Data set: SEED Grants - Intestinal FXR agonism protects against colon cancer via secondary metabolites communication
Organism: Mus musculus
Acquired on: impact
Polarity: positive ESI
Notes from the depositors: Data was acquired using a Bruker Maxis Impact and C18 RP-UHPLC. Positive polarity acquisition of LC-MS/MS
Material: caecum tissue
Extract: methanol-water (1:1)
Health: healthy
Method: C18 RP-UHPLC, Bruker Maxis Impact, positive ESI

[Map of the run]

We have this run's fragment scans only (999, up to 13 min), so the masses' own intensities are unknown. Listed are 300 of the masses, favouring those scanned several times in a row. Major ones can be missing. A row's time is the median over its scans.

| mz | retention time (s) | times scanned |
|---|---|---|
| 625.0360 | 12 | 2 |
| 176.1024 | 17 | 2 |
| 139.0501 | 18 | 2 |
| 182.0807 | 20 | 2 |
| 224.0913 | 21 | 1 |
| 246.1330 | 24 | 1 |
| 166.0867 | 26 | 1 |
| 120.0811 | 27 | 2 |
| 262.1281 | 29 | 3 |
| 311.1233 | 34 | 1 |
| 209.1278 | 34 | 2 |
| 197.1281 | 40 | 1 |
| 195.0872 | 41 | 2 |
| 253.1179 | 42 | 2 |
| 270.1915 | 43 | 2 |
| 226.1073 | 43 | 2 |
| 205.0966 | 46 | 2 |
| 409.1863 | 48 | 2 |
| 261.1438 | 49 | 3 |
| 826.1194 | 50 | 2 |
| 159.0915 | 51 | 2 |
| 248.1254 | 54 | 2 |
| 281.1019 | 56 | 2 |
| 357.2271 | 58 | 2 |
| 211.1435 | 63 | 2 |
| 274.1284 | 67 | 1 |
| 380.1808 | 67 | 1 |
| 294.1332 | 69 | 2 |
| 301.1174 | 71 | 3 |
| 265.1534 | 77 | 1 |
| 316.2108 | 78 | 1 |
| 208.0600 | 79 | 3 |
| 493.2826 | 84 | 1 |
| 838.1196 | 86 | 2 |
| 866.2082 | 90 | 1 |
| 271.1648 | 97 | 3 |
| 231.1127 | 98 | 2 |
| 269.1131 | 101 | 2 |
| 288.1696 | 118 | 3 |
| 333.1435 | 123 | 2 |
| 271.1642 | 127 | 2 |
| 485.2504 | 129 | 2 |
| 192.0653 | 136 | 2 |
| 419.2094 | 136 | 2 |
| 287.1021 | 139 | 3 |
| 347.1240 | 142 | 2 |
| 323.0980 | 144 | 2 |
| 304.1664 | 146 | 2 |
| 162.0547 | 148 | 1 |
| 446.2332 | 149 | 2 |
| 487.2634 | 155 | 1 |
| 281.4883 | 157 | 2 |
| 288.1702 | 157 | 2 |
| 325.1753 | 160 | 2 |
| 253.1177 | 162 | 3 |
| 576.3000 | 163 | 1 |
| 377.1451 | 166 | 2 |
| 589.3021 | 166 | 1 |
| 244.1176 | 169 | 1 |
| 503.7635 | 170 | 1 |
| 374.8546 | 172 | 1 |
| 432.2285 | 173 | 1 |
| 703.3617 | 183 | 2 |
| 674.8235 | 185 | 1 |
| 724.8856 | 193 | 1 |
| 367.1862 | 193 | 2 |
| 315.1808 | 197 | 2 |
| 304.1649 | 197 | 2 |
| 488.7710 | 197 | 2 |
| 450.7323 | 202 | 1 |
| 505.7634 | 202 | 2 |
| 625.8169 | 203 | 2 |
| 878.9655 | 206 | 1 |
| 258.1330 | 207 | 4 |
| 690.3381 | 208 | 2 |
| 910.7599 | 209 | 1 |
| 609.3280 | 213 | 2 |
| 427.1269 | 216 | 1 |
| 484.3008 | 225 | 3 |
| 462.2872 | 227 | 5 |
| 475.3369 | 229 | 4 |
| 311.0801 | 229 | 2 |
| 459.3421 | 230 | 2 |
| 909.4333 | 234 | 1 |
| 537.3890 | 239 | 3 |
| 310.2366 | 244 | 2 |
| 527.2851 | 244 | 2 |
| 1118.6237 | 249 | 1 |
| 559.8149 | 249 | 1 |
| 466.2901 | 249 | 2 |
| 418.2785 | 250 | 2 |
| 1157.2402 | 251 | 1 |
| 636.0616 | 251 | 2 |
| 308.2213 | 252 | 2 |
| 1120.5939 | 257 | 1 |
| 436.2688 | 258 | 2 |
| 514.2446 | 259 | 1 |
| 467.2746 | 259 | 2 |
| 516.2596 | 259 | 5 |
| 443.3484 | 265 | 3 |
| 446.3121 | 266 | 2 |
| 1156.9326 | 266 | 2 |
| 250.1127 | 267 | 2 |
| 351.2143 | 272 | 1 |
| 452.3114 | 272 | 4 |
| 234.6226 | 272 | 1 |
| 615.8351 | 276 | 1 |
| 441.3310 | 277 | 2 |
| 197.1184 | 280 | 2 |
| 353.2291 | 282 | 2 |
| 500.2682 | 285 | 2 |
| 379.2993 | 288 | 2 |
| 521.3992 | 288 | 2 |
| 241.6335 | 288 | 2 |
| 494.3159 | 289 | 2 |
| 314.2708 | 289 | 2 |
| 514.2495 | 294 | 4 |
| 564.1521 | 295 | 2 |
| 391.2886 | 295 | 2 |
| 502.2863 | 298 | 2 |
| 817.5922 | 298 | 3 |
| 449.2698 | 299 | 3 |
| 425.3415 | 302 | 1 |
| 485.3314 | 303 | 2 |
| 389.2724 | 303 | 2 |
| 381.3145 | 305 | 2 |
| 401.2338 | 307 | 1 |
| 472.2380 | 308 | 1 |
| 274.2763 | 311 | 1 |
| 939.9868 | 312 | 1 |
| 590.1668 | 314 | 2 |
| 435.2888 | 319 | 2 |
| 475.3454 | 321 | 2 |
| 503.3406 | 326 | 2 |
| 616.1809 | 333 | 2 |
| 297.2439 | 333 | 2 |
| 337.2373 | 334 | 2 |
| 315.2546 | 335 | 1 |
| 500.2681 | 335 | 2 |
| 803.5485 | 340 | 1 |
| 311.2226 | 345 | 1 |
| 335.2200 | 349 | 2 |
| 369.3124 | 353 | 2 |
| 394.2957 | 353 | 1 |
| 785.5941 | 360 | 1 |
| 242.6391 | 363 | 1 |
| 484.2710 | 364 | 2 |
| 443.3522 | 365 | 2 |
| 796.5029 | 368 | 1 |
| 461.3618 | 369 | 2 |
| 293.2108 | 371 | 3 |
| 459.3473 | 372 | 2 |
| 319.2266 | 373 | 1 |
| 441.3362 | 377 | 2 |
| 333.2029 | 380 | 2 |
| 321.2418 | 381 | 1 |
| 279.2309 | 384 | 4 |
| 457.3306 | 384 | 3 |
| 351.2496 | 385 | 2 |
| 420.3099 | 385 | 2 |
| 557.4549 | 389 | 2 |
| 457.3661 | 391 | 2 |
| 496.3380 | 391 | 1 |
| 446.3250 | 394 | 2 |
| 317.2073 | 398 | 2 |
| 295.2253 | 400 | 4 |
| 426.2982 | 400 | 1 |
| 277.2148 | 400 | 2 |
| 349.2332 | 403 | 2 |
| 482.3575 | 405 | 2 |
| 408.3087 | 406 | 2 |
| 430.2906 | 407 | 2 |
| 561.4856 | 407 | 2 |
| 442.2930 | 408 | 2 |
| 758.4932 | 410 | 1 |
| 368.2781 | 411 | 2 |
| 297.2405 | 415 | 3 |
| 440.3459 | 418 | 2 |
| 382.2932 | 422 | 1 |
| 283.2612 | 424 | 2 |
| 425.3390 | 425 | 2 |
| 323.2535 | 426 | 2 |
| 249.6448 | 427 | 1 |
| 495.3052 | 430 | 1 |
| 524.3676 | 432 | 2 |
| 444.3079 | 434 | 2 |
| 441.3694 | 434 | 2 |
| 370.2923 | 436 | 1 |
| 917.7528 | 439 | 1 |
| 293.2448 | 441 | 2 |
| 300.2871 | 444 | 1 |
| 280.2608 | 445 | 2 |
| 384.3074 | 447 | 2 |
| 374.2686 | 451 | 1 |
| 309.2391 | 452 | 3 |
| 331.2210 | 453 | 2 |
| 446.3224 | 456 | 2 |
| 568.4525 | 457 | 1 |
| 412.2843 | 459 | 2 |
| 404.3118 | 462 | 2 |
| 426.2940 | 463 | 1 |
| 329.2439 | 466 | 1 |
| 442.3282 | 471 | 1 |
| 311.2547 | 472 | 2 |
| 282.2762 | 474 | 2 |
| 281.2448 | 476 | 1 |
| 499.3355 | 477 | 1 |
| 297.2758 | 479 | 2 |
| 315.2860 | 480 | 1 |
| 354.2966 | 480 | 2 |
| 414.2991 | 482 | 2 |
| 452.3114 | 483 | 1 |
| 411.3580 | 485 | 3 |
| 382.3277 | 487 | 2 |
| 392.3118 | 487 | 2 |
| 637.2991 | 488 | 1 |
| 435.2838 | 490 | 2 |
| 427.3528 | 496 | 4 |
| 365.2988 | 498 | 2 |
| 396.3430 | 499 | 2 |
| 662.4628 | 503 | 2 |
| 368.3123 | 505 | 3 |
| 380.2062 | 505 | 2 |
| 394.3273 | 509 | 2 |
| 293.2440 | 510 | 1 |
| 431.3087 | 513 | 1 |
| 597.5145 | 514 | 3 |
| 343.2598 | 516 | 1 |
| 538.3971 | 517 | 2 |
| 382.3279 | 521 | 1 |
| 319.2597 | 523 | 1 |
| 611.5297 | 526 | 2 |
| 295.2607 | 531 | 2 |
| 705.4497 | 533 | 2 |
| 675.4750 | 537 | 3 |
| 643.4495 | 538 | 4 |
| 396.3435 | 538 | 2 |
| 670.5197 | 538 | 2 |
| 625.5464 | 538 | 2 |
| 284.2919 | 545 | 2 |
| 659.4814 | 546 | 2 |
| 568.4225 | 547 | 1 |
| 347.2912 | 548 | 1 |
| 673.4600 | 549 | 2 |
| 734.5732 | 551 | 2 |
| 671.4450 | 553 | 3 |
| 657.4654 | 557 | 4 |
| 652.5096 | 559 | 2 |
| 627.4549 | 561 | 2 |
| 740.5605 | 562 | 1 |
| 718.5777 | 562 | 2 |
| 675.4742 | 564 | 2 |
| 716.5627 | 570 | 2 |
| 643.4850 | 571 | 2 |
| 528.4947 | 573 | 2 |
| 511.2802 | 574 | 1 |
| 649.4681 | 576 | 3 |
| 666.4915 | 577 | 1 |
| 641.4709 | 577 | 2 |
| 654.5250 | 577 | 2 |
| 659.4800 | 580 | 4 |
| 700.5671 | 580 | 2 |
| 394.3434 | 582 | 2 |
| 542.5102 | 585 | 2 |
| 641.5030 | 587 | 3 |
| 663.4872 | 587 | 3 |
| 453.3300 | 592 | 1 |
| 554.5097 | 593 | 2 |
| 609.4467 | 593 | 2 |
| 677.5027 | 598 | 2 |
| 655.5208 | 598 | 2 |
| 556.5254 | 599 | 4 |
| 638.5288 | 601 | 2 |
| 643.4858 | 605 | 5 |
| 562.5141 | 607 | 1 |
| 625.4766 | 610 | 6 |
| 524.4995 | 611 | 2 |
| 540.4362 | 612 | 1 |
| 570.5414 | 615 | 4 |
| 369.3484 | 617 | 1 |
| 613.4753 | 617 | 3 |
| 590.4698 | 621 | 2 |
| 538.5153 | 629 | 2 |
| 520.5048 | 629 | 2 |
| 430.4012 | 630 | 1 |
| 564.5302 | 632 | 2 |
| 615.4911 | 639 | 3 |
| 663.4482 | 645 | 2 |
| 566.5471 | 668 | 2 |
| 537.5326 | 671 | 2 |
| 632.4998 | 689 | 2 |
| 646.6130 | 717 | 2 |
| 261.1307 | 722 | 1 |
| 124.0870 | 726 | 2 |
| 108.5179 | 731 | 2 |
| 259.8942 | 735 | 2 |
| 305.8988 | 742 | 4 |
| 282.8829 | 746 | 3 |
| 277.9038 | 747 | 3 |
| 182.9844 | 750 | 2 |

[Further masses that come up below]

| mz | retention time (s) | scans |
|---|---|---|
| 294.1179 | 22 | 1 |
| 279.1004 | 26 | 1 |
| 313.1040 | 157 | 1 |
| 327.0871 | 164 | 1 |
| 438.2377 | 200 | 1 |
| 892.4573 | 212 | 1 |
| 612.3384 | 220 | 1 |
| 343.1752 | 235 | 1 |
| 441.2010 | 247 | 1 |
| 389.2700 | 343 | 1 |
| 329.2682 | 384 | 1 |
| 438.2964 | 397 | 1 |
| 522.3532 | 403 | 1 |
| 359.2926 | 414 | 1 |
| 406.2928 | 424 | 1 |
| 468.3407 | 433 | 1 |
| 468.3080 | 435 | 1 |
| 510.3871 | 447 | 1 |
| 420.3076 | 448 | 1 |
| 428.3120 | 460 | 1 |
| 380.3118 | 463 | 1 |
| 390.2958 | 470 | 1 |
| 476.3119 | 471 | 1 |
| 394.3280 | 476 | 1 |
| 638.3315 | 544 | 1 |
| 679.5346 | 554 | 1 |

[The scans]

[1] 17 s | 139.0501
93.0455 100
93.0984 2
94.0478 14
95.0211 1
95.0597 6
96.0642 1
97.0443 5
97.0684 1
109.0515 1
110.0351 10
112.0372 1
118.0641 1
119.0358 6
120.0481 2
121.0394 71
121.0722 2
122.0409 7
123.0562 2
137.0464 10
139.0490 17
[M+H]+ of Urocanic acid (C6H6N2O2); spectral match. O=C(O)C=Cc1c[nH]cn1.
Annotated peaks: 121.0394 = C6H5N2O+ loss of H2O | 95.0597 = C5H7N2+ loss of CO2 | 93.0455 = C5H5N2+ loss of CH2O2

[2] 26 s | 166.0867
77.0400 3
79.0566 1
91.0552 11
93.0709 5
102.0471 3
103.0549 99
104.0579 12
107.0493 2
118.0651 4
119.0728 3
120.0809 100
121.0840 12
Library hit: Phenylalanine; C9H11NO2; [M+H]+; O=C(O)C(N)Cc1ccccc1.
Annotated peaks: 120.0809 = C8H10N+ phenylalanine immonium | 103.0549 = C8H7+ loss of CH5NO2 | 93.0709 = C7H9+ loss of C2H3NO2 | 91.0552 = C7H7+ benzyl/tropylium

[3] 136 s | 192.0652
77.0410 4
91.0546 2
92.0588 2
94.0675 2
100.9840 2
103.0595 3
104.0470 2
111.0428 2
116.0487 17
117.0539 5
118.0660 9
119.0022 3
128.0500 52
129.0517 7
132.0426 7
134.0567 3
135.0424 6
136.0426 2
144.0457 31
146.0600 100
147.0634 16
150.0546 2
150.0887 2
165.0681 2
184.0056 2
Tentative: (2-oxo-2,3-dihydro-1H-indol-3-yl)acetic acid (C10H9NO3, [M+H]+), O=C(O)CC1C(O)=Nc2ccccc21, or a close isomer. Alternative with the same formula: 2-oxo-1,2,3,4-tetrahydroquinoline-4-carboxylic acid (O=C1CC(C(=O)O)c2ccccc2N1). Belongs to Indoles and derivatives.
Annotated peaks: 146.0600 = C9H8NO+ loss of CH2O2 | 132.0426 = C8H6NO+ loss of C2H4O2 | 128.0500 = C9H6N+ loss of CH2O2 + H2O | 118.0660 = C8H8N+ loss of C2H2O3 | 91.0546 = C7H7+

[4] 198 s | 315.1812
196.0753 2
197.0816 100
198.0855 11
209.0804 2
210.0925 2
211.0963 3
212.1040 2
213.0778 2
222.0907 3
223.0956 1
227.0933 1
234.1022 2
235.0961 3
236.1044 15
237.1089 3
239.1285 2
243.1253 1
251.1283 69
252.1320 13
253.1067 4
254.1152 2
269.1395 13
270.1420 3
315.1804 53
Resiquimod, C17H22N4O2, [M+H]+, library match (level 2). SMILES c12ccccc1c1c(nc(COCC)n1CC(C)(C)O)c(N)n2.
Annotated peaks: 315.1804 = C17H23N4O2+ precursor | 269.1395 = C15H17N4O+ loss of C2H6O | 254.1152 = C16H16NO2+ loss of CH7N3 | 253.1067 = C14H13N4O+ | 251.1283 = C15H15N4+ | 239.1285 = C14H15N4+ loss of C3H8O2 | 236.1044 = C16H14NO+ | 235.0961 = C14H11N4+ | 234.1022 = C15H12N3+ | 227.0933 = C12H11N4O+ loss of C5H12O | 222.0907 = C15H12NO+ | 211.0963 = C12H11N4+ | 210.0925 = C14H12NO+ | 197.0816 = C11H9N4+ | 196.0753 = C13H10NO+

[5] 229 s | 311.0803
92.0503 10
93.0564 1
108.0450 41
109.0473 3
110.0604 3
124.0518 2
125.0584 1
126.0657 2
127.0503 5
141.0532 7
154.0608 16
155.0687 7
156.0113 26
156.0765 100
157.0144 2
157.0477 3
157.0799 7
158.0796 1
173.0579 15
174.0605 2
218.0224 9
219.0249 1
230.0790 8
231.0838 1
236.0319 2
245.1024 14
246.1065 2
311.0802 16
Likely Sulfadimethoxine, COc1cc(NS(=O)(=O)c2ccc(N)cc2)nc(OC)n1 (C12H14N4O4S, [M+H]+). Likely class: Benzene and substituted derivatives.
Annotated peaks: 311.0802 = C12H15N4O4S+ precursor | 245.1024 = C12H13N4O2+ loss of H2O2S | 218.0224 = C6H8N3O4S+ loss of C6H7N | 156.0765 = C6H10N3O2+ | 156.0113 = C6H6NO2S+ | 155.0687 = C8H11O3+ | 154.0608 = C6H8N3O2+ | 141.0532 = C7H9O3+ | 127.0503 = C5H7N2O2+ | 108.0450 = C6H6NO+ | 92.0503 = C6H6N+
Candidates for C12H14N4O4S [M+H]+, with the chance of each: Sulfadimethoxine, COc1cc(NS(=O)(=O)c2ccc(N)cc2)nc(OC)n1 (78%) | sulphamoprine, COc1cc(OC)nc(NS(=O)(=O)c2ccc(N)cc2)n1 (9%) | Sulfadoxine, COc1ncnc(NS(=O)(=O)c2ccc(N)cc2)c1OC (5%) | not listed (8%)

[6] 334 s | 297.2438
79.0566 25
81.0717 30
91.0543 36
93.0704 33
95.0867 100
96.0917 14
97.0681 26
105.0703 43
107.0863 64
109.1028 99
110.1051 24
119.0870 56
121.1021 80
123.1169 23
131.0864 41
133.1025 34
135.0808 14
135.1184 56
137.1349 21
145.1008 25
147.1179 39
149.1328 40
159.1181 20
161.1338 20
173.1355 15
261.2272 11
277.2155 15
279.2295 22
A weak lead: FA 18:2;O, C18H32O3, [M+H]+.
Annotated peaks: 279.2295 = C18H31O2+ loss of H2O | 159.1181 = C12H15+ | 149.1328 = C11H17+ | 147.1179 = C11H15+ | 145.1008 = C11H13+ | 135.0808 = C9H11O+ | 133.1025 = C10H13+ | 131.0864 = C10H11+ | 123.1169 = C9H15+ | 121.1021 = C9H13+ | 119.0870 = C9H11+ | 107.0863 = C8H11+ | 105.0703 = C8H9+ | 95.0867 = C7H11+ | 93.0704 = C7H9+ | 91.0543 = C7H7+

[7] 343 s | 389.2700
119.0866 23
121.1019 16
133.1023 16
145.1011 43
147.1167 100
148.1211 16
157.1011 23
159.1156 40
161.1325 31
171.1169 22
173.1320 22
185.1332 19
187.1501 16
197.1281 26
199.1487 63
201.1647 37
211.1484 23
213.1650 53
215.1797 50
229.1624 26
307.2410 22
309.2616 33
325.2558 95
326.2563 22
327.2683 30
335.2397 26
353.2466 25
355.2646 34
Tentatively 3,12-Diketocholanic acid, CC(CCC(=O)O)C1CCC2C3CCC4CC(=O)CCC4(C)C3CC(=O)C12C (C24H36O4, [M+H]+).
Annotated peaks: 353.2466 = C24H33O2+ loss of 2 H2O | 327.2683 = C23H35O+ loss of CH2O3 | 307.2410 = C23H31+ | 215.1797 = C16H23+ | 213.1650 = C16H21+ | 211.1484 = C16H19+ | 201.1647 = C15H21+ | 199.1487 = C15H19+ | 185.1332 = C14H17+ | 173.1320 = C13H17+ | 171.1169 = C13H15+ | 161.1325 = C12H17+ | 159.1156 = C12H15+ | 157.1011 = C12H13+ | 147.1167 = C11H15+ | 145.1011 = C11H13+ | 133.1023 = C10H13+ | 121.1019 = C9H13+ | 119.0866 = C9H11+
Candidates for C24H36O4 [M+H]+, with the chance of each: 3,12-Diketocholanic acid, CC(CCC(=O)O)C1CCC2C3CCC4CC(=O)CCC4(C)C3CC(=O)C12C (65%) | 7,12-Dioxo-5beta-cholan-24-oic acid, CC(CCC(=O)O)C1CCC2C3C(=O)CC4CCCCC4(C)C3CC(=O)C12C (3%) | not listed (32%)

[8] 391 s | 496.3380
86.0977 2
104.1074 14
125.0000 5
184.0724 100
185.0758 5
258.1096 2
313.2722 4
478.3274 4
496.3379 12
Level 3: LPC 16:0 | C24H50NO7P | [M+H]+.
Annotated peaks: 496.3379 = C24H51NO7P+ precursor | 478.3274 = C24H49NO6P+ loss of H2O | 313.2722 = C19H37O3+ | 184.0724 = C5H15NO4P+ | 125.0000 = C2H6O4P+ | 104.1074 = C5H14NO+

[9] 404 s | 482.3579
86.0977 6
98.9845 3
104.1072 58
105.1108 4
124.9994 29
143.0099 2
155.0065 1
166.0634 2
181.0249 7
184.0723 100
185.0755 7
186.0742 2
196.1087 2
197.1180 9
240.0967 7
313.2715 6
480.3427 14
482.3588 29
Tentative: LPC O-16:0 (C24H52NO6P, [M+H]+).
Annotated peaks: 482.3588 = C24H53NO6P+ precursor | 184.0723 = C5H15NO4P+ | 124.9994 = C2H6O4P+ | 104.1072 = C5H14NO+ | 98.9845 = H4O4P+ | 86.0977 = C5H12N+

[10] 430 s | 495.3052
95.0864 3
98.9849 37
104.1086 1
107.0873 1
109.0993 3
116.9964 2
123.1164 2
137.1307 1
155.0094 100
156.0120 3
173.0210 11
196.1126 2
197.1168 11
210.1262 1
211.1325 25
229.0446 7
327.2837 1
A weak lead: LPG O-18:2, C24H47O8P, [M+H]+.
Annotated peaks: 229.0446 = C6H14O7P+ | 211.1325 = C12H19O3+ | 197.1168 = C11H17O3+ | 155.0094 = C3H8O5P+ | 98.9849 = H4O4P+

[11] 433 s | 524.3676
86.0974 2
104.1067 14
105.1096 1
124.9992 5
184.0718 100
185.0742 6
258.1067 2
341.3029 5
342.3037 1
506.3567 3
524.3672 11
[M+H]+ of LPC 18:0, C26H54NO7P (rule-based lipid annotation).
Annotated peaks: 524.3672 = C26H55NO7P+ precursor | 341.3029 = C21H41O3+ | 184.0718 = C5H15NO4P+ | 124.9992 = C2H6O4P+ | 104.1067 = C5H14NO+

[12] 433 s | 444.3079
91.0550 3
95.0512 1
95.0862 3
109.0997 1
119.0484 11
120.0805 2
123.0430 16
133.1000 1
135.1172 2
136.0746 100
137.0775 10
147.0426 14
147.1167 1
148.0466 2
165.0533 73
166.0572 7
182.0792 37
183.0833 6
[M+H]+ of FA 18:2 amide of tyrosine, C27H41NO4; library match, given at the level the spectrum supports. Double-bond position and branching are not determined.
Annotated peaks: 182.0792 = C9H12NO3+ | 165.0533 = C9H9O3+ | 147.1167 = C11H15+ | 147.0426 = C9H7O2+ | 136.0746 = C8H10NO+ | 133.1000 = C10H13+ | 123.0430 = C7H7O2+ | 119.0484 = C8H7O+ | 109.0997 = C8H13+ | 95.0862 = C7H11+ | 91.0550 = C7H7+

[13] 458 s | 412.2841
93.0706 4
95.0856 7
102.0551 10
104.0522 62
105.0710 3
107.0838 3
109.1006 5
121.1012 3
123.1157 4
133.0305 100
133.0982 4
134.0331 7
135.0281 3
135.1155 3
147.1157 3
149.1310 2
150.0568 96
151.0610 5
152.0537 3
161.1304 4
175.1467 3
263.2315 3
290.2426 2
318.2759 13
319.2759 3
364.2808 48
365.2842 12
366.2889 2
A weak lead: FA 18:2 amide of methionine, C23H41NO3S, [M+H]+.
Annotated peaks: 364.2808 = C22H38NO3+ loss of CH4S | 318.2759 = C21H36NO+ loss of C2H6O2S | 161.1304 = C12H17+ | 150.0568 = C5H12NO2S+ | 133.0305 = C5H9O2S+ | 109.1006 = C8H13+ | 104.0522 = C4H10NS+ | 102.0551 = C4H8NO2+ | 95.0856 = C7H11+ | 93.0706 = C7H9+

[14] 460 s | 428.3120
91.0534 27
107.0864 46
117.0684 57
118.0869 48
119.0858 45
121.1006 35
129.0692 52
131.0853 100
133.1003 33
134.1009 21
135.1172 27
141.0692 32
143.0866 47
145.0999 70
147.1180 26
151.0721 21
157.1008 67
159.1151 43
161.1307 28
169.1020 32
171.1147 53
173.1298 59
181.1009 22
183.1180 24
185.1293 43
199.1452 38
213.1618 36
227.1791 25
C27H41NO3, [M+H]+: FA 22:6 amide of valine or an isomer (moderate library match). Compound class: N-acyl amide.
Annotated peaks: 227.1791 = C17H23+ | 213.1618 = C16H21+ | 199.1452 = C15H19+ | 183.1180 = C14H15+ | 181.1009 = C14H13+ | 173.1298 = C13H17+ | 171.1147 = C13H15+ | 169.1020 = C13H13+ | 161.1307 = C12H17+ | 159.1151 = C12H15+ | 157.1008 = C12H13+ | 147.1180 = C11H15+ | 145.0999 = C11H13+ | 143.0866 = C11H11+ | 141.0692 = C11H9+ | 135.1172 = C10H15+ | 133.1003 = C10H13+ | 131.0853 = C10H11+ | 129.0692 = C10H9+ | 121.1006 = C9H13+ | 119.0858 = C9H11+ | 118.0869 = C5H12NO2+ | 117.0684 = C9H9+ | 107.0864 = C8H11+ | 91.0534 = C7H7+

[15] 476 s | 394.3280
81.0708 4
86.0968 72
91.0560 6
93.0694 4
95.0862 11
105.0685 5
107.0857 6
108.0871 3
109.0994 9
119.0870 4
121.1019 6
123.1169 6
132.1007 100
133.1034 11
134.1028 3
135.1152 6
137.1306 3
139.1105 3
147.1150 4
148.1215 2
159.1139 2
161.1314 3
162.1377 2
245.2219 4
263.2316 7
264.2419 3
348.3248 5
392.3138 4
A weak lead: FA 18:2 amide of leucine, C24H43NO3, [M+H]+.
Annotated peaks: 348.3248 = C23H42NO+ loss of CH2O2 | 147.1150 = C11H15+ | 135.1152 = C10H15+ | 132.1007 = C6H14NO2+ | 123.1169 = C9H15+ | 121.1019 = C9H13+ | 109.0994 = C8H13+ | 107.0857 = C8H11+ | 105.0685 = C8H9+ | 95.0862 = C7H11+ | 86.0968 = C5H12N+ | 81.0708 = C6H9+

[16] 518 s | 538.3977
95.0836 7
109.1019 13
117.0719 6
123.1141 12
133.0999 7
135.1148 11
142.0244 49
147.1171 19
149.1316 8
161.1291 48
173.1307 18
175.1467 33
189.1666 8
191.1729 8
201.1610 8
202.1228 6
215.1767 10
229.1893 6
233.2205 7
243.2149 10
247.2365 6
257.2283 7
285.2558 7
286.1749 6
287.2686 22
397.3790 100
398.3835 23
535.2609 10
Likely CCC(CCC(C)C1CCC2C3CC=C4CC(OP(=O)(O)OCCN)CCC4(C)C3CCC12C)C(C)C or a close isomer (C31H56NO4P, [M+H]+). Likely class: Steroids and steroid derivatives.
Annotated peaks: 397.3790 = C29H49+ | 285.2558 = C21H33+ | 257.2283 = C19H29+ | 215.1767 = C16H23+ | 202.1228 = C13H16NO+ | 201.1610 = C15H21+ | 175.1467 = C13H19+ | 173.1307 = C13H17+ | 149.1316 = C11H17+ | 147.1171 = C11H15+ | 142.0244 = C2H9NO4P+ | 135.1148 = C10H15+ | 133.0999 = C10H13+ | 109.1019 = C8H13+ | 95.0836 = C7H11+
Candidates, with the chance of each: CCC(CCC(C)C1CCC2C3CC=C4CC(OP(=O)(O)OCCN)CCC4(C)C3CCC12C)C(C)C as [M+H]+ (24%) | C=COP(=O)(OCC)OC1CCC2(C)C(=CCC3C2CCC2(C)C(C(C)CCCC(C)C)CCC32)C1 as [M+NH4]+ (14%) | not listed (62%)

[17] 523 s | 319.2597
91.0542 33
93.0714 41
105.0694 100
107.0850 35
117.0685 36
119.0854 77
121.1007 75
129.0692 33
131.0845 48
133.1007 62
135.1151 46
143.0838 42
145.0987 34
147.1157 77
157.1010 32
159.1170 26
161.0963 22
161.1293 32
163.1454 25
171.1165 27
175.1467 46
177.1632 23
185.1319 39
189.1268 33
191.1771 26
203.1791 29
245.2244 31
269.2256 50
A weak lead: FA 20:4 methyl ester, C21H34O2, [M+H]+.
Annotated peaks: 269.2256 = C20H29+ | 245.2244 = C18H29+ loss of C3H6O2 | 203.1791 = C15H23+ | 191.1771 = C14H23+ | 189.1268 = C13H17O+ | 177.1632 = C13H21+ | 175.1467 = C13H19+ | 171.1165 = C13H15+ | 161.0963 = C11H13O+ | 159.1170 = C12H15+ | 157.1010 = C12H13+ | 147.1157 = C11H15+ | 143.0838 = C11H11+ | 135.1151 = C10H15+ | 133.1007 = C10H13+ | 131.0845 = C10H11+ | 129.0692 = C10H9+ | 121.1007 = C9H13+ | 119.0854 = C9H11+ | 117.0685 = C9H9+ | 107.0850 = C8H11+ | 105.0694 = C8H9+ | 93.0714 = C7H9+ | 91.0542 = C7H7+

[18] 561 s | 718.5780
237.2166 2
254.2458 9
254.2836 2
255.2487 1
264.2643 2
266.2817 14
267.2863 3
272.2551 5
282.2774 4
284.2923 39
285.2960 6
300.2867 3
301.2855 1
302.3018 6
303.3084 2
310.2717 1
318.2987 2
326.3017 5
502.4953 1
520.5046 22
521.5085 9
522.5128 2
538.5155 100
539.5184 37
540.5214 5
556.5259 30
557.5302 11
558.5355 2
Probably HexCer 34:0;O3, C40H79NO9, as [M+H]+.
Annotated peaks: 556.5259 = C34H70NO4+ | 538.5155 = C34H68NO3+ | 520.5046 = C34H66NO2+ | 326.3017 = C20H40NO2+ | 302.3018 = C18H40NO2+ | 284.2923 = C18H38NO+ | 282.2774 = C18H36NO+ | 272.2551 = C16H34NO2+ | 266.2817 = C18H36N+ | 254.2458 = C16H32NO+

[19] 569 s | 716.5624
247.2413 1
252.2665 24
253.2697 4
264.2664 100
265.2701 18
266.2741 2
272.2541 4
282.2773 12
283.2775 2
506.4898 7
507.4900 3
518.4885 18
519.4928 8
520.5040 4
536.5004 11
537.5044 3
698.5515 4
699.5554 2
Probably HexCer 34:1;O3, C40H77NO9, as [M+H]+.
Annotated peaks: 536.5004 = C34H66NO3+ | 520.5040 = C34H66NO2+ | 518.4885 = C34H64NO2+ | 506.4898 = C33H64NO2+ | 282.2773 = C18H36NO+ | 272.2541 = C16H34NO2+ | 264.2664 = C18H34N+ | 252.2665 = C17H34N+

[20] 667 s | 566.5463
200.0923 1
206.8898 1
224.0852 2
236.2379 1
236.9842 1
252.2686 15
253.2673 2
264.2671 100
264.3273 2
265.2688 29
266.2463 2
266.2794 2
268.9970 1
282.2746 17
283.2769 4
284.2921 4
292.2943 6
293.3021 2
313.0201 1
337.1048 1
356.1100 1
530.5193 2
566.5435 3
Level 3: Cer 18:1;O2/18:0 | C36H71NO3 | [M+H]+.
Annotated peaks: 566.5435 = C36H72NO3+ precursor | 284.2921 = C18H38NO+ | 264.2671 = C18H34N+ | 252.2686 = C17H34N+

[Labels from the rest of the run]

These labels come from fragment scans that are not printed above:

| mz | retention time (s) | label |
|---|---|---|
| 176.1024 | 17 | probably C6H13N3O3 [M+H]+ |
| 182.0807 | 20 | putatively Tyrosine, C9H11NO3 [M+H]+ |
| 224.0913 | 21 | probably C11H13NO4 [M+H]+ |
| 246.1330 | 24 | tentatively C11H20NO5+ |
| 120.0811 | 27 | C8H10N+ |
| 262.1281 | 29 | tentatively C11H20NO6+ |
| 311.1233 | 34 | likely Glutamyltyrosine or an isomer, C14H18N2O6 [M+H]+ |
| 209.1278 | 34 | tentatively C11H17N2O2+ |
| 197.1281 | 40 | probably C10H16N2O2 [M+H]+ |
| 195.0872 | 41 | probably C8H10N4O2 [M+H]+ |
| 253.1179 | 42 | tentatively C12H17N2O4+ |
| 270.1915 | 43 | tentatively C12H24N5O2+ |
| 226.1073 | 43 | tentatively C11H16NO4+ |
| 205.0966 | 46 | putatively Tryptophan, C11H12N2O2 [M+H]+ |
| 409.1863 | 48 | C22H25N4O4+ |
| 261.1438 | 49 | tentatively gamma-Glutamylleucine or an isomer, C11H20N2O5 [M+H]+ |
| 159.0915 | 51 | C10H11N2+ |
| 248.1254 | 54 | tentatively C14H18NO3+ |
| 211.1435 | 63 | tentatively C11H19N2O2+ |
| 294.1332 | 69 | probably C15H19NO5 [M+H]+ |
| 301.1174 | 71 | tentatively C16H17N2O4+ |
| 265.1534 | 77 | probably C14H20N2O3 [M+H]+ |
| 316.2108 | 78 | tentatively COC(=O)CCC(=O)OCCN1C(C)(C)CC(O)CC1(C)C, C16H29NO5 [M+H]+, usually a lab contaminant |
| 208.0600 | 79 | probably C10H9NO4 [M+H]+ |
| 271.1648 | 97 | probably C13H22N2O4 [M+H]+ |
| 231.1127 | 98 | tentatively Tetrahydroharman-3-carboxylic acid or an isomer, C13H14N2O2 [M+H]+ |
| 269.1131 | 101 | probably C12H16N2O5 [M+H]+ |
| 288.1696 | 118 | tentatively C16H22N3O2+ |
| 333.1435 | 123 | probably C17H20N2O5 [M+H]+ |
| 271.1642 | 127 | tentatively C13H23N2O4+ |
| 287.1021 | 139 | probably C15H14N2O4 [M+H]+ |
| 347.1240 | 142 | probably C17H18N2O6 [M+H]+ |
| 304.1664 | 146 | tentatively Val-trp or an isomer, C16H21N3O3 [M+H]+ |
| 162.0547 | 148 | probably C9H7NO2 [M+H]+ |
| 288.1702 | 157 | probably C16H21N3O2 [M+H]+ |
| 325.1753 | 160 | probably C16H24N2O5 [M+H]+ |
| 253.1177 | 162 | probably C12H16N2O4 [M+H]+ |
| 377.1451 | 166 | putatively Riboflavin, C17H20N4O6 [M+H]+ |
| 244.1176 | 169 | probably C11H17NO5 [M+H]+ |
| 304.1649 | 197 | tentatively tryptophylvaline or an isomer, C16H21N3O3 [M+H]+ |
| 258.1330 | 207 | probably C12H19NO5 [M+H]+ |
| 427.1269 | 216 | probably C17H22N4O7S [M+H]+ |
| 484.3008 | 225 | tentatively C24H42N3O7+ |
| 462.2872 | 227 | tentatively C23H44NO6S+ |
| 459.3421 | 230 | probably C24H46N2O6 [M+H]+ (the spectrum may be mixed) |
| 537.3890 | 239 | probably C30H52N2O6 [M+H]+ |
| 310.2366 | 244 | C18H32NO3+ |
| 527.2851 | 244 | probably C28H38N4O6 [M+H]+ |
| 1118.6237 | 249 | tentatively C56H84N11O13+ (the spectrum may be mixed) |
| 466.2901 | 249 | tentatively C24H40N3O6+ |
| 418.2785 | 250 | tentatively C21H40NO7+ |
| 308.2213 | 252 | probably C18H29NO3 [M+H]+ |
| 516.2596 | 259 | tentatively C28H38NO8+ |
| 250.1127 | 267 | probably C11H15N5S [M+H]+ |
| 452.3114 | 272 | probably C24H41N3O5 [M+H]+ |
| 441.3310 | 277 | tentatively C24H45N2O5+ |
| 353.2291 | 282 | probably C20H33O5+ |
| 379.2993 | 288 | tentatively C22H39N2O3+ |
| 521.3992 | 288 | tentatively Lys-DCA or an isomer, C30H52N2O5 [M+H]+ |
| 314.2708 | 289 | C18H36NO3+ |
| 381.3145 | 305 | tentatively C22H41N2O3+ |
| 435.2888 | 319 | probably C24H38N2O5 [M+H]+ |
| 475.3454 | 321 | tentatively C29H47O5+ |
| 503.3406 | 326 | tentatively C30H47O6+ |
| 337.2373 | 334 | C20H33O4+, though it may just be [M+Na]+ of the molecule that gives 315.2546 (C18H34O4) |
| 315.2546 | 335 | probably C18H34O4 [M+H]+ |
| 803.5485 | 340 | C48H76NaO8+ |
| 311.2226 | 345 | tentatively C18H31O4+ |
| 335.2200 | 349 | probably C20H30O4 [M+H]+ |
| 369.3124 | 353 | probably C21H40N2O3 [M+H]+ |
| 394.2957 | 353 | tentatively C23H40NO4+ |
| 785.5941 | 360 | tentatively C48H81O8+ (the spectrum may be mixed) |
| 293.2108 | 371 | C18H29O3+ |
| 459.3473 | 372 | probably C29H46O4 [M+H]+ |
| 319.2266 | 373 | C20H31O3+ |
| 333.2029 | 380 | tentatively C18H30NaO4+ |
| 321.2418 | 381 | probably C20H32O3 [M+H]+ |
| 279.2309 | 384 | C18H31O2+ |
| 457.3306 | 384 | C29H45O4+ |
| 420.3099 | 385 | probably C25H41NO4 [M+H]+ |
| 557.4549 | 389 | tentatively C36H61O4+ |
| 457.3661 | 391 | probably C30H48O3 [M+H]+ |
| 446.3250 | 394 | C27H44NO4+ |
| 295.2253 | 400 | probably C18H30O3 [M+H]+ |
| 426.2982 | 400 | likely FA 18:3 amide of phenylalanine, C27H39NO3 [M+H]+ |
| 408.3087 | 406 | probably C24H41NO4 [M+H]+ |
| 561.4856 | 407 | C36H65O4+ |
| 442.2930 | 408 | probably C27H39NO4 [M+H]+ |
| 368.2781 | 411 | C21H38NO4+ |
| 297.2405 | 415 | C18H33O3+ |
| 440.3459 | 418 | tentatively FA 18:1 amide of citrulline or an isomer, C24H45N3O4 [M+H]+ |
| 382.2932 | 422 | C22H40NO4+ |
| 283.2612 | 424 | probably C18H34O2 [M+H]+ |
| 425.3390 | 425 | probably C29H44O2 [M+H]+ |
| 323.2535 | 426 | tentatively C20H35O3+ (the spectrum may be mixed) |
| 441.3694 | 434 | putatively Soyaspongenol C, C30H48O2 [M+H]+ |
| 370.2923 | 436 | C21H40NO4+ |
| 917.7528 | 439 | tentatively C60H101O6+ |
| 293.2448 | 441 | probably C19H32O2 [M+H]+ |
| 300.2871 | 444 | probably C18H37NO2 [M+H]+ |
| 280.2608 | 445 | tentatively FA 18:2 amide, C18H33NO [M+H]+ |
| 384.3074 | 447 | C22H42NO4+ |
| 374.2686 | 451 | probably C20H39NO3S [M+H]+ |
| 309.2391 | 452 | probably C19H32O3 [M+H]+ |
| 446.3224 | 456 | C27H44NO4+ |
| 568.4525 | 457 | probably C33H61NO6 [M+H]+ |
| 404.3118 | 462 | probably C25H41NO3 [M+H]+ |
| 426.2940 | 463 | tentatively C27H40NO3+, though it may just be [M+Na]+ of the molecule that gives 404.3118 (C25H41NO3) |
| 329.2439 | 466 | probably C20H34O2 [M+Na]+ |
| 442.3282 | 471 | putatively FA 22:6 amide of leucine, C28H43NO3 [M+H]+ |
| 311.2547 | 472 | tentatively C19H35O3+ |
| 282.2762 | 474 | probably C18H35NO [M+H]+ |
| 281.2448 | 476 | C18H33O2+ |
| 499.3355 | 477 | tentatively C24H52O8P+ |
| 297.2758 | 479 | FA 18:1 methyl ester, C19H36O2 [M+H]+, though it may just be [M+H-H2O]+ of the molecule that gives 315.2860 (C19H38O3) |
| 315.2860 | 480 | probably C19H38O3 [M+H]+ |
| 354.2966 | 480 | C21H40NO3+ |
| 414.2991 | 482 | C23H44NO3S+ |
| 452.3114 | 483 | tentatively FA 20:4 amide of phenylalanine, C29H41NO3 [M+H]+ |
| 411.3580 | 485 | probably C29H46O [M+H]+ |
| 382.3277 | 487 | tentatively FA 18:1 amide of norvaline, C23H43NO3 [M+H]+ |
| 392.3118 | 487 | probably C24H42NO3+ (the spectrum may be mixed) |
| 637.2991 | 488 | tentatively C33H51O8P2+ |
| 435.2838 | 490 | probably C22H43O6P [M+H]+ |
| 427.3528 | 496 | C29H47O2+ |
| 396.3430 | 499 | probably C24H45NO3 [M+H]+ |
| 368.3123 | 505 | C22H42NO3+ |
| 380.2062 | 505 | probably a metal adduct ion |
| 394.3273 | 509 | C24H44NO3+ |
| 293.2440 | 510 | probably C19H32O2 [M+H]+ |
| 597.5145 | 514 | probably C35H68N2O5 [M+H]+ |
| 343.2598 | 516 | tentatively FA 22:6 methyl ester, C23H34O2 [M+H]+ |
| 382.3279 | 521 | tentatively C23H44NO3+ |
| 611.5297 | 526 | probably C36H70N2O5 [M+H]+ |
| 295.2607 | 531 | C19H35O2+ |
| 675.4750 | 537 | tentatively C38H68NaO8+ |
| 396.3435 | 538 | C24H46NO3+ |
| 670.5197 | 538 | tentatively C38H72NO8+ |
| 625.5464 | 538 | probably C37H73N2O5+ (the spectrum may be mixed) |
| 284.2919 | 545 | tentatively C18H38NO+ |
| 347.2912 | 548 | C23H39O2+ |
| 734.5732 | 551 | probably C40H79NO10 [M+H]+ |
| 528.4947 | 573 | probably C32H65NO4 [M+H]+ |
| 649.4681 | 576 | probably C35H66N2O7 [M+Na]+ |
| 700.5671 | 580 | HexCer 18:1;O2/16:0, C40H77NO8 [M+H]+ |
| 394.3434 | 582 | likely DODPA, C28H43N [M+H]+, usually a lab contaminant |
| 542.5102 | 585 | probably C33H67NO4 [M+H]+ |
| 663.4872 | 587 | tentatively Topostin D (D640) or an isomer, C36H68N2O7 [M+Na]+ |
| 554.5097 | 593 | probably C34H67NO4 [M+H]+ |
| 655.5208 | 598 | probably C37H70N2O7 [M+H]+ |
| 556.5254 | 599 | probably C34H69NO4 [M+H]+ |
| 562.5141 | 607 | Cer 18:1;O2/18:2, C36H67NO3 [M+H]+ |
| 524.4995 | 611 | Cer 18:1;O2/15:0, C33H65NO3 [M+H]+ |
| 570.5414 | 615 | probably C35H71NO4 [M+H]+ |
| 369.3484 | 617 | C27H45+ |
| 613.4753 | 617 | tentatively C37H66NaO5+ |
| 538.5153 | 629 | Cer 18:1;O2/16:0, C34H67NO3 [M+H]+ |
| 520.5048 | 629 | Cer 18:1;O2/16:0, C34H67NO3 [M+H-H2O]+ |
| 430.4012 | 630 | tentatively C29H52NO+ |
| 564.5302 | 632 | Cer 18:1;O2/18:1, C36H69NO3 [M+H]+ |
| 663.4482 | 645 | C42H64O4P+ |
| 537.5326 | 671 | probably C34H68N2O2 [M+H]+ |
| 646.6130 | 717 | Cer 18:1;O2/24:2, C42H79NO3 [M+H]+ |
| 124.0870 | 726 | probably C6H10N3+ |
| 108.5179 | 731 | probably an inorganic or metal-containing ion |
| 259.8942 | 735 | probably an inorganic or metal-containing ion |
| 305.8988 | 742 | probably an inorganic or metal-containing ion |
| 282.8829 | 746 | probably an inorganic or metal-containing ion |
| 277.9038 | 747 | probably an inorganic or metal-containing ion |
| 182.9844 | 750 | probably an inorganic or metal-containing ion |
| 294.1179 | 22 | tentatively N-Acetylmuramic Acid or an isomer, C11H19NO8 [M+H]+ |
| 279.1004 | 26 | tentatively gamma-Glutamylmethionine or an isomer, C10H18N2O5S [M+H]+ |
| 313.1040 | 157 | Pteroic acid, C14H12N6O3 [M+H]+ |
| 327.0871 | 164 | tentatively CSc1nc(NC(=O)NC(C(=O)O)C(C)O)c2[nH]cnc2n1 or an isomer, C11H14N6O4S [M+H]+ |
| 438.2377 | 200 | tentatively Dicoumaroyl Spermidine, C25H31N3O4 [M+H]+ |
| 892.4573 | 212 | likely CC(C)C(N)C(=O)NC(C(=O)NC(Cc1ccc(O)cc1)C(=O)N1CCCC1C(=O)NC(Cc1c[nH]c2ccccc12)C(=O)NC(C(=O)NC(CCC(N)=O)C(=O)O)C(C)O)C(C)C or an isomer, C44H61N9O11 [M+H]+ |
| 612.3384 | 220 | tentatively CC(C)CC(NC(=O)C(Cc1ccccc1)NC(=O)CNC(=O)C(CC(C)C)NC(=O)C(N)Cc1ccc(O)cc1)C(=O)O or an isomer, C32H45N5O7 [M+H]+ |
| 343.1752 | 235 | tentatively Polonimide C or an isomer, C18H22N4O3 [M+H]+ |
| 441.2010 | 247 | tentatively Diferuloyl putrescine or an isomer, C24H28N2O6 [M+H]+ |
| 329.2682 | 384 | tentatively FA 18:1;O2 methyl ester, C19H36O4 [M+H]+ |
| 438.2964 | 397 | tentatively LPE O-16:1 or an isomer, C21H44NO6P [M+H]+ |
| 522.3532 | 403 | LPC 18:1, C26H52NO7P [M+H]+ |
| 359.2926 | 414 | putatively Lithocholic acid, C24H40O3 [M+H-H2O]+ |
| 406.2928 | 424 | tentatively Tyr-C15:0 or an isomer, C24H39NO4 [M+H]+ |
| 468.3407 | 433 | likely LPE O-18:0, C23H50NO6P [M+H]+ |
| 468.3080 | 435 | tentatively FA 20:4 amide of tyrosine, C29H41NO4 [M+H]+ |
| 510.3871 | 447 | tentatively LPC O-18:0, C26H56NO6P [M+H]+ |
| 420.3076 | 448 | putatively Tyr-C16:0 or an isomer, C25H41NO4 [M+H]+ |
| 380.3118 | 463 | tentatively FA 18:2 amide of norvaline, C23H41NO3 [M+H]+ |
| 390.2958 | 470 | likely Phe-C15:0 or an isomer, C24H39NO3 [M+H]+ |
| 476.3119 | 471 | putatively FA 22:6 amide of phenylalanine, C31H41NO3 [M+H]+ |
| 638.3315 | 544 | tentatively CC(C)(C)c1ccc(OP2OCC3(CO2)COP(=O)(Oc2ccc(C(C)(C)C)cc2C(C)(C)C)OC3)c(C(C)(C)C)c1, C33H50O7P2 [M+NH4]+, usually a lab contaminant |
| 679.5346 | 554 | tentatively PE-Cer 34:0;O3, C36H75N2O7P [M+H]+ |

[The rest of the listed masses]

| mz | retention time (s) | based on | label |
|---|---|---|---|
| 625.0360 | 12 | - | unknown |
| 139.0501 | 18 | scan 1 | putatively Urocanic acid, C6H6N2O2 [M+H]+ |
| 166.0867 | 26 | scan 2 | putatively Phenylalanine, C9H11NO2 [M+H]+ |
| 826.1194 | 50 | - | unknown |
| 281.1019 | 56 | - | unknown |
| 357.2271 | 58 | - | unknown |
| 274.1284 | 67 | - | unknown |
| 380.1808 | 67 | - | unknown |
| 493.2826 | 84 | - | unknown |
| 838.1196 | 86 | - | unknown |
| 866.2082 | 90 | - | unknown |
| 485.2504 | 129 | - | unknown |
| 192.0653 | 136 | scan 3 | tentatively (2-oxo-2,3-dihydro-1H-indol-3-yl)acetic acid or an isomer, C10H9NO3 [M+H]+ |
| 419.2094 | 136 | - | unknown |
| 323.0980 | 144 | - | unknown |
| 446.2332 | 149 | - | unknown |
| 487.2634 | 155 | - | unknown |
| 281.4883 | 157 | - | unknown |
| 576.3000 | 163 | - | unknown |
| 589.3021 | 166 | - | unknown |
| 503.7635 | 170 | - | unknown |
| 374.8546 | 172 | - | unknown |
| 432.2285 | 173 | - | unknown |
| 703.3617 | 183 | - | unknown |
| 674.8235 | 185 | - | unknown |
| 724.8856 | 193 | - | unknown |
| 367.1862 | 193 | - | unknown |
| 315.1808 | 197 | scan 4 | putatively Resiquimod, C17H22N4O2 [M+H]+ |
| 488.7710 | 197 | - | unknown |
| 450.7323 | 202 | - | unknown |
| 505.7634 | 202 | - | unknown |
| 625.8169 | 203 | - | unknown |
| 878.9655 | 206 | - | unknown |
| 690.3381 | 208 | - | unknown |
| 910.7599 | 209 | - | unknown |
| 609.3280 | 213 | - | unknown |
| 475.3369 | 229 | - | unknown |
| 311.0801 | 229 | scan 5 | likely Sulfadimethoxine, C12H14N4O4S [M+H]+, often an added standard |
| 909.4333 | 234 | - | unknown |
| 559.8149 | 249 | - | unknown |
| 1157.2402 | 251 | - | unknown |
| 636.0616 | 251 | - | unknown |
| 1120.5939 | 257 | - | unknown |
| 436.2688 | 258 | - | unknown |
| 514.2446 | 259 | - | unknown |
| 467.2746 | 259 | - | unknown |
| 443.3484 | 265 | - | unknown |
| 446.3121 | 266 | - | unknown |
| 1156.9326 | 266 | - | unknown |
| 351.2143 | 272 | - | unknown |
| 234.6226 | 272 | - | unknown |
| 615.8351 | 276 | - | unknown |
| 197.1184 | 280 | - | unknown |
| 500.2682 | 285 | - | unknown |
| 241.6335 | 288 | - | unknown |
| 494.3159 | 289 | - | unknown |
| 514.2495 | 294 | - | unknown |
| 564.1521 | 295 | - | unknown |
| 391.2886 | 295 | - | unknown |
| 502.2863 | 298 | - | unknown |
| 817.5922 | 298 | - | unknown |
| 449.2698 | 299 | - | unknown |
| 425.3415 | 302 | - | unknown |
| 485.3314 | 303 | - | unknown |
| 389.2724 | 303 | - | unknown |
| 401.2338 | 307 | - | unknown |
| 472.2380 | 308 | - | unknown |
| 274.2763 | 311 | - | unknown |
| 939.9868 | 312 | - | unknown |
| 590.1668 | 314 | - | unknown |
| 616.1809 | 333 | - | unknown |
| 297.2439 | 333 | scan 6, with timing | tentatively FA 18:2;O, C18H32O3 [M+H]+, though it may just be [M+H-H2O]+ of the molecule that gives 315.2546 (C18H34O4) |
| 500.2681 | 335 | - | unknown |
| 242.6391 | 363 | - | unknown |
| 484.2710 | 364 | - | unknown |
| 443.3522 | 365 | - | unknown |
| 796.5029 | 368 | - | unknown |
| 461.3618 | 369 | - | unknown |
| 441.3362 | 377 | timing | probably [M+H-H2O]+ of the molecule that gives 459.3473 (C29H46O4) |
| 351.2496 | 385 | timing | probably [M+Na]+ of the molecule that gives 329.2682 (tentatively FA 18:1;O2 methyl ester) |
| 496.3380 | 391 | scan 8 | LPC 16:0, C24H50NO7P [M+H]+ |
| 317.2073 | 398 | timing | probably [M+Na]+ of the molecule that gives 295.2253 (C18H30O3) |
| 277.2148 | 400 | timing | probably [M+H-H2O]+ of the molecule that gives 295.2253 (C18H30O3) |
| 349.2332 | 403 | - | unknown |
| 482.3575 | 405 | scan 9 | tentatively LPC O-16:0 or an isomer, C24H52NO6P [M+H]+ |
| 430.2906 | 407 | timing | probably [M+Na]+ of the molecule that gives 408.3087 (C24H41NO4) |
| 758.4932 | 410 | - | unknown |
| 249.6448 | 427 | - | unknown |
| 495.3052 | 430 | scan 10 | tentatively LPG O-18:2, C24H47O8P [M+H]+ |
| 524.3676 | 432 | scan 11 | LPC 18:0, C26H54NO7P [M+H]+ |
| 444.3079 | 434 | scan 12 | putatively FA 18:2 amide of tyrosine, C27H41NO4 [M+H]+ |
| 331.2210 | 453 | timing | probably [M+Na]+ of the molecule that gives 309.2391 (C19H32O3) |
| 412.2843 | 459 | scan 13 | tentatively FA 18:2 amide of methionine, C23H41NO3S [M+H]+ |
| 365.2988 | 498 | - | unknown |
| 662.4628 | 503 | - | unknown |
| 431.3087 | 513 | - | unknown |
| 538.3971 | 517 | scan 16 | likely CCC(CCC(C)C1CCC2C3CC=C4CC(OP(=O)(O)OCCN)CCC4(C)C3CCC12C)C(C)C or an isomer, C31H56NO4P [M+H]+ |
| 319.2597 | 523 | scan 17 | tentatively FA 20:4 methyl ester, C21H34O2 [M+H]+ |
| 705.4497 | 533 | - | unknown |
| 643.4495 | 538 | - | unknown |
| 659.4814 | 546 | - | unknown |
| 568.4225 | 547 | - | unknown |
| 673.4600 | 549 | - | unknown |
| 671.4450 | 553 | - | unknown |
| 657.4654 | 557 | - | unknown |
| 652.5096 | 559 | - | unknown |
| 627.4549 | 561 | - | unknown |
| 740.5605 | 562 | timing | probably [M+Na]+ of the molecule that gives 718.5777 (likely HexCer 34:0;O3) |
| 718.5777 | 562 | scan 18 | likely HexCer 34:0;O3, C40H79NO9 [M+H]+ |
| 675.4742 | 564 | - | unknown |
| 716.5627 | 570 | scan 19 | likely HexCer 34:1;O3, C40H77NO9 [M+H]+ |
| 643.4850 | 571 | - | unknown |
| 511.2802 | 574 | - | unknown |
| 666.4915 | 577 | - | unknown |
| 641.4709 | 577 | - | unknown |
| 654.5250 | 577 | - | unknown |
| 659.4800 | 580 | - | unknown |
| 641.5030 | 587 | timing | probably [M+H]+ of the molecule that gives 663.4872 (tentatively Topostin D (D640) or an isomer) |
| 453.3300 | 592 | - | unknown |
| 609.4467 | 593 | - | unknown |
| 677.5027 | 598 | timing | probably [M+Na]+ of the molecule that gives 655.5208 (C37H70N2O7) |
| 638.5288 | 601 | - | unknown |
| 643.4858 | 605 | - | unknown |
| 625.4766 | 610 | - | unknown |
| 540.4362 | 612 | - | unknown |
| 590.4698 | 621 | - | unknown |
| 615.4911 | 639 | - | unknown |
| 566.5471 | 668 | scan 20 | Cer 18:1;O2/18:0, C36H71NO3 [M+H]+ |
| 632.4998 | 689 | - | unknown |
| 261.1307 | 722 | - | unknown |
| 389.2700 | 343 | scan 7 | tentatively 3,12-Diketocholanic acid, C24H36O4 [M+H]+ |
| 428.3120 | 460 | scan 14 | tentatively FA 22:6 amide of valine or an isomer, C27H41NO3 [M+H]+ |
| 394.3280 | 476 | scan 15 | tentatively FA 18:2 amide of leucine, C24H43NO3 [M+H]+ |

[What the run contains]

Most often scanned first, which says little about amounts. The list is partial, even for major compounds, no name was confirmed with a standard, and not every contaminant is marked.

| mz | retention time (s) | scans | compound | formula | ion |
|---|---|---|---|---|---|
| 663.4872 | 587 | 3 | tentatively Topostin D (D640) or an isomer | C36H68N2O7 | [M+Na]+ |
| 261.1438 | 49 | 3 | tentatively gamma-Glutamylleucine or an isomer | C11H20N2O5 | [M+H]+ |
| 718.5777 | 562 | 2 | likely HexCer 34:0;O3 | C40H79NO9 | [M+H]+ |
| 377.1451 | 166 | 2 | putatively Riboflavin | C17H20N4O6 | [M+H]+ |
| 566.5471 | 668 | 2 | Cer 18:1;O2/18:0 | C36H71NO3 | [M+H]+ |
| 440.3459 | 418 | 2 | tentatively FA 18:1 amide of citrulline or an isomer | C24H45N3O4 | [M+H]+ |
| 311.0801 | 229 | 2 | likely Sulfadimethoxine, often an added standard | C12H14N4O4S | [M+H]+ |
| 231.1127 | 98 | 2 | tentatively Tetrahydroharman-3-carboxylic acid or an isomer | C13H14N2O2 | [M+H]+ |
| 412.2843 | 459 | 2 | tentatively FA 18:2 amide of methionine | C23H41NO3S | [M+H]+ |
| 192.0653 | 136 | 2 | tentatively (2-oxo-2,3-dihydro-1H-indol-3-yl)acetic acid or an isomer | C10H9NO3 | [M+H]+ |
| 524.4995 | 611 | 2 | Cer 18:1;O2/15:0 | C33H65NO3 | [M+H]+ |
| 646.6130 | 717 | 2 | Cer 18:1;O2/24:2 | C42H79NO3 | [M+H]+ |
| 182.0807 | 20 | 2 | putatively Tyrosine | C9H11NO3 | [M+H]+ |
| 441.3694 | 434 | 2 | putatively Soyaspongenol C | C30H48O2 | [M+H]+ |
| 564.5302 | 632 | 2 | Cer 18:1;O2/18:1 | C36H69NO3 | [M+H]+ |
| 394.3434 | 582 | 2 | likely DODPA, usually a lab contaminant | C28H43N | [M+H]+ |
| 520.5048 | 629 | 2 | Cer 18:1;O2/16:0 | C34H67NO3 | [M+H-H2O]+ |
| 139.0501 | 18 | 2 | putatively Urocanic acid | C6H6N2O2 | [M+H]+ |
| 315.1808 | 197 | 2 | putatively Resiquimod | C17H22N4O2 | [M+H]+ |
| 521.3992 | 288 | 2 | tentatively Lys-DCA or an isomer | C30H52N2O5 | [M+H]+ |
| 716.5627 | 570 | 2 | likely HexCer 34:1;O3 | C40H77NO9 | [M+H]+ |
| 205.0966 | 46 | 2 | putatively Tryptophan | C11H12N2O2 | [M+H]+ |
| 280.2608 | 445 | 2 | tentatively FA 18:2 amide | C18H33NO | [M+H]+ |
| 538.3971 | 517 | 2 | likely CCC(CCC(C)C1CCC2C3CC=C4CC(OP(=O)(O)OCCN)CCC4(C)C3CCC12C)C(C)C or an isomer | C31H56NO4P | [M+H]+ |
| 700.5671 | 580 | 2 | HexCer 18:1;O2/16:0 | C40H77NO8 | [M+H]+ |
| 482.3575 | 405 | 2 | tentatively LPC O-16:0 or an isomer | C24H52NO6P | [M+H]+ |
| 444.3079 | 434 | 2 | putatively FA 18:2 amide of tyrosine | C27H41NO4 | [M+H]+ |
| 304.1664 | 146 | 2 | tentatively Val-trp or an isomer | C16H21N3O3 | [M+H]+ |
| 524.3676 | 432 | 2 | LPC 18:0 | C26H54NO7P | [M+H]+ |
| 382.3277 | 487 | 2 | tentatively FA 18:1 amide of norvaline | C23H43NO3 | [M+H]+ |
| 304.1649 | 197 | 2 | tentatively tryptophylvaline or an isomer | C16H21N3O3 | [M+H]+ |
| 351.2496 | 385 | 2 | tentatively FA 18:1;O2 methyl ester | C19H36O4 | probably [M+Na]+ |
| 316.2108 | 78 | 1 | tentatively COC(=O)CCC(=O)OCCN1C(C)(C)CC(O)CC1(C)C, usually a lab contaminant | C16H29NO5 | [M+H]+ |
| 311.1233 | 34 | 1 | likely Glutamyltyrosine or an isomer | C14H18N2O6 | [M+H]+ |
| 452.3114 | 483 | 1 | tentatively FA 20:4 amide of phenylalanine | C29H41NO3 | [M+H]+ |
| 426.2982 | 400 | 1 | likely FA 18:3 amide of phenylalanine | C27H39NO3 | [M+H]+ |
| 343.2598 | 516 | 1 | tentatively FA 22:6 methyl ester | C23H34O2 | [M+H]+ |
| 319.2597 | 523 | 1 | tentatively FA 20:4 methyl ester | C21H34O2 | [M+H]+ |
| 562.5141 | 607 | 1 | Cer 18:1;O2/18:2 | C36H67NO3 | [M+H]+ |
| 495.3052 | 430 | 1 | tentatively LPG O-18:2 | C24H47O8P | [M+H]+ |
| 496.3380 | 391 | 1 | LPC 16:0 | C24H50NO7P | [M+H]+ |
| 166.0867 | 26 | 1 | putatively Phenylalanine | C9H11NO2 | [M+H]+ |
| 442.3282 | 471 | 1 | putatively FA 22:6 amide of leucine | C28H43NO3 | [M+H]+ |
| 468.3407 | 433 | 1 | likely LPE O-18:0 | C23H50NO6P | [M+H]+ |
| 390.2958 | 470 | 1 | likely Phe-C15:0 or an isomer | C24H39NO3 | [M+H]+ |
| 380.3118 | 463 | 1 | tentatively FA 18:2 amide of norvaline | C23H41NO3 | [M+H]+ |
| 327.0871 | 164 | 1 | tentatively CSc1nc(NC(=O)NC(C(=O)O)C(C)O)c2[nH]cnc2n1 or an isomer | C11H14N6O4S | [M+H]+ |
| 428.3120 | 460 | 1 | tentatively FA 22:6 amide of valine or an isomer | C27H41NO3 | [M+H]+ |
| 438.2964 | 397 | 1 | tentatively LPE O-16:1 or an isomer | C21H44NO6P | [M+H]+ |
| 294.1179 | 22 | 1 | tentatively N-Acetylmuramic Acid or an isomer | C11H19NO8 | [M+H]+ |
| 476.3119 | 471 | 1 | putatively FA 22:6 amide of phenylalanine | C31H41NO3 | [M+H]+ |
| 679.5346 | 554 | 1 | tentatively PE-Cer 34:0;O3 | C36H75N2O7P | [M+H]+ |
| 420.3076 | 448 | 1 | putatively Tyr-C16:0 or an isomer | C25H41NO4 | [M+H]+ |
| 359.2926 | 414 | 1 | putatively Lithocholic acid | C24H40O3 | [M+H-H2O]+ |
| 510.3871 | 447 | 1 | tentatively LPC O-18:0 | C26H56NO6P | [M+H]+ |
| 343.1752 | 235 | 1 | tentatively Polonimide C or an isomer | C18H22N4O3 | [M+H]+ |
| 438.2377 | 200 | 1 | tentatively Dicoumaroyl Spermidine | C25H31N3O4 | [M+H]+ |
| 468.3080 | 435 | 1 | tentatively FA 20:4 amide of tyrosine | C29H41NO4 | [M+H]+ |
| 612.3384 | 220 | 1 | tentatively CC(C)CC(NC(=O)C(Cc1ccccc1)NC(=O)CNC(=O)C(CC(C)C)NC(=O)C(N)Cc1ccc(O)cc1)C(=O)O or an isomer | C32H45N5O7 | [M+H]+ |
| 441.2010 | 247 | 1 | tentatively Diferuloyl putrescine or an isomer | C24H28N2O6 | [M+H]+ |
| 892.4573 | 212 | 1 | likely CC(C)C(N)C(=O)NC(C(=O)NC(Cc1ccc(O)cc1)C(=O)N1CCCC1C(=O)NC(Cc1c[nH]c2ccccc12)C(=O)NC(C(=O)NC(CCC(N)=O)C(=O)O)C(C)O)C(C)C or an isomer | C44H61N9O11 | [M+H]+ |
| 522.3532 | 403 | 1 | LPC 18:1 | C26H52NO7P | [M+H]+ |
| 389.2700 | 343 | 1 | tentatively 3,12-Diketocholanic acid | C24H36O4 | [M+H]+ |
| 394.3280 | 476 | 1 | tentatively FA 18:2 amide of leucine | C24H43NO3 | [M+H]+ |
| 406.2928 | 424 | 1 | tentatively Tyr-C15:0 or an isomer | C24H39NO4 | [M+H]+ |
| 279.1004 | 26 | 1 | tentatively gamma-Glutamylmethionine or an isomer | C10H18N2O5S | [M+H]+ |
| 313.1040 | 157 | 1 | Pteroic acid | C14H12N6O3 | [M+H]+ |
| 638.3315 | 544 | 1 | tentatively CC(C)(C)c1ccc(OP2OCC3(CO2)COP(=O)(Oc2ccc(C(C)(C)C)cc2C(C)(C)C)OC3)c(C(C)(C)C)c1, usually a lab contaminant | C33H50O7P2 | [M+NH4]+ |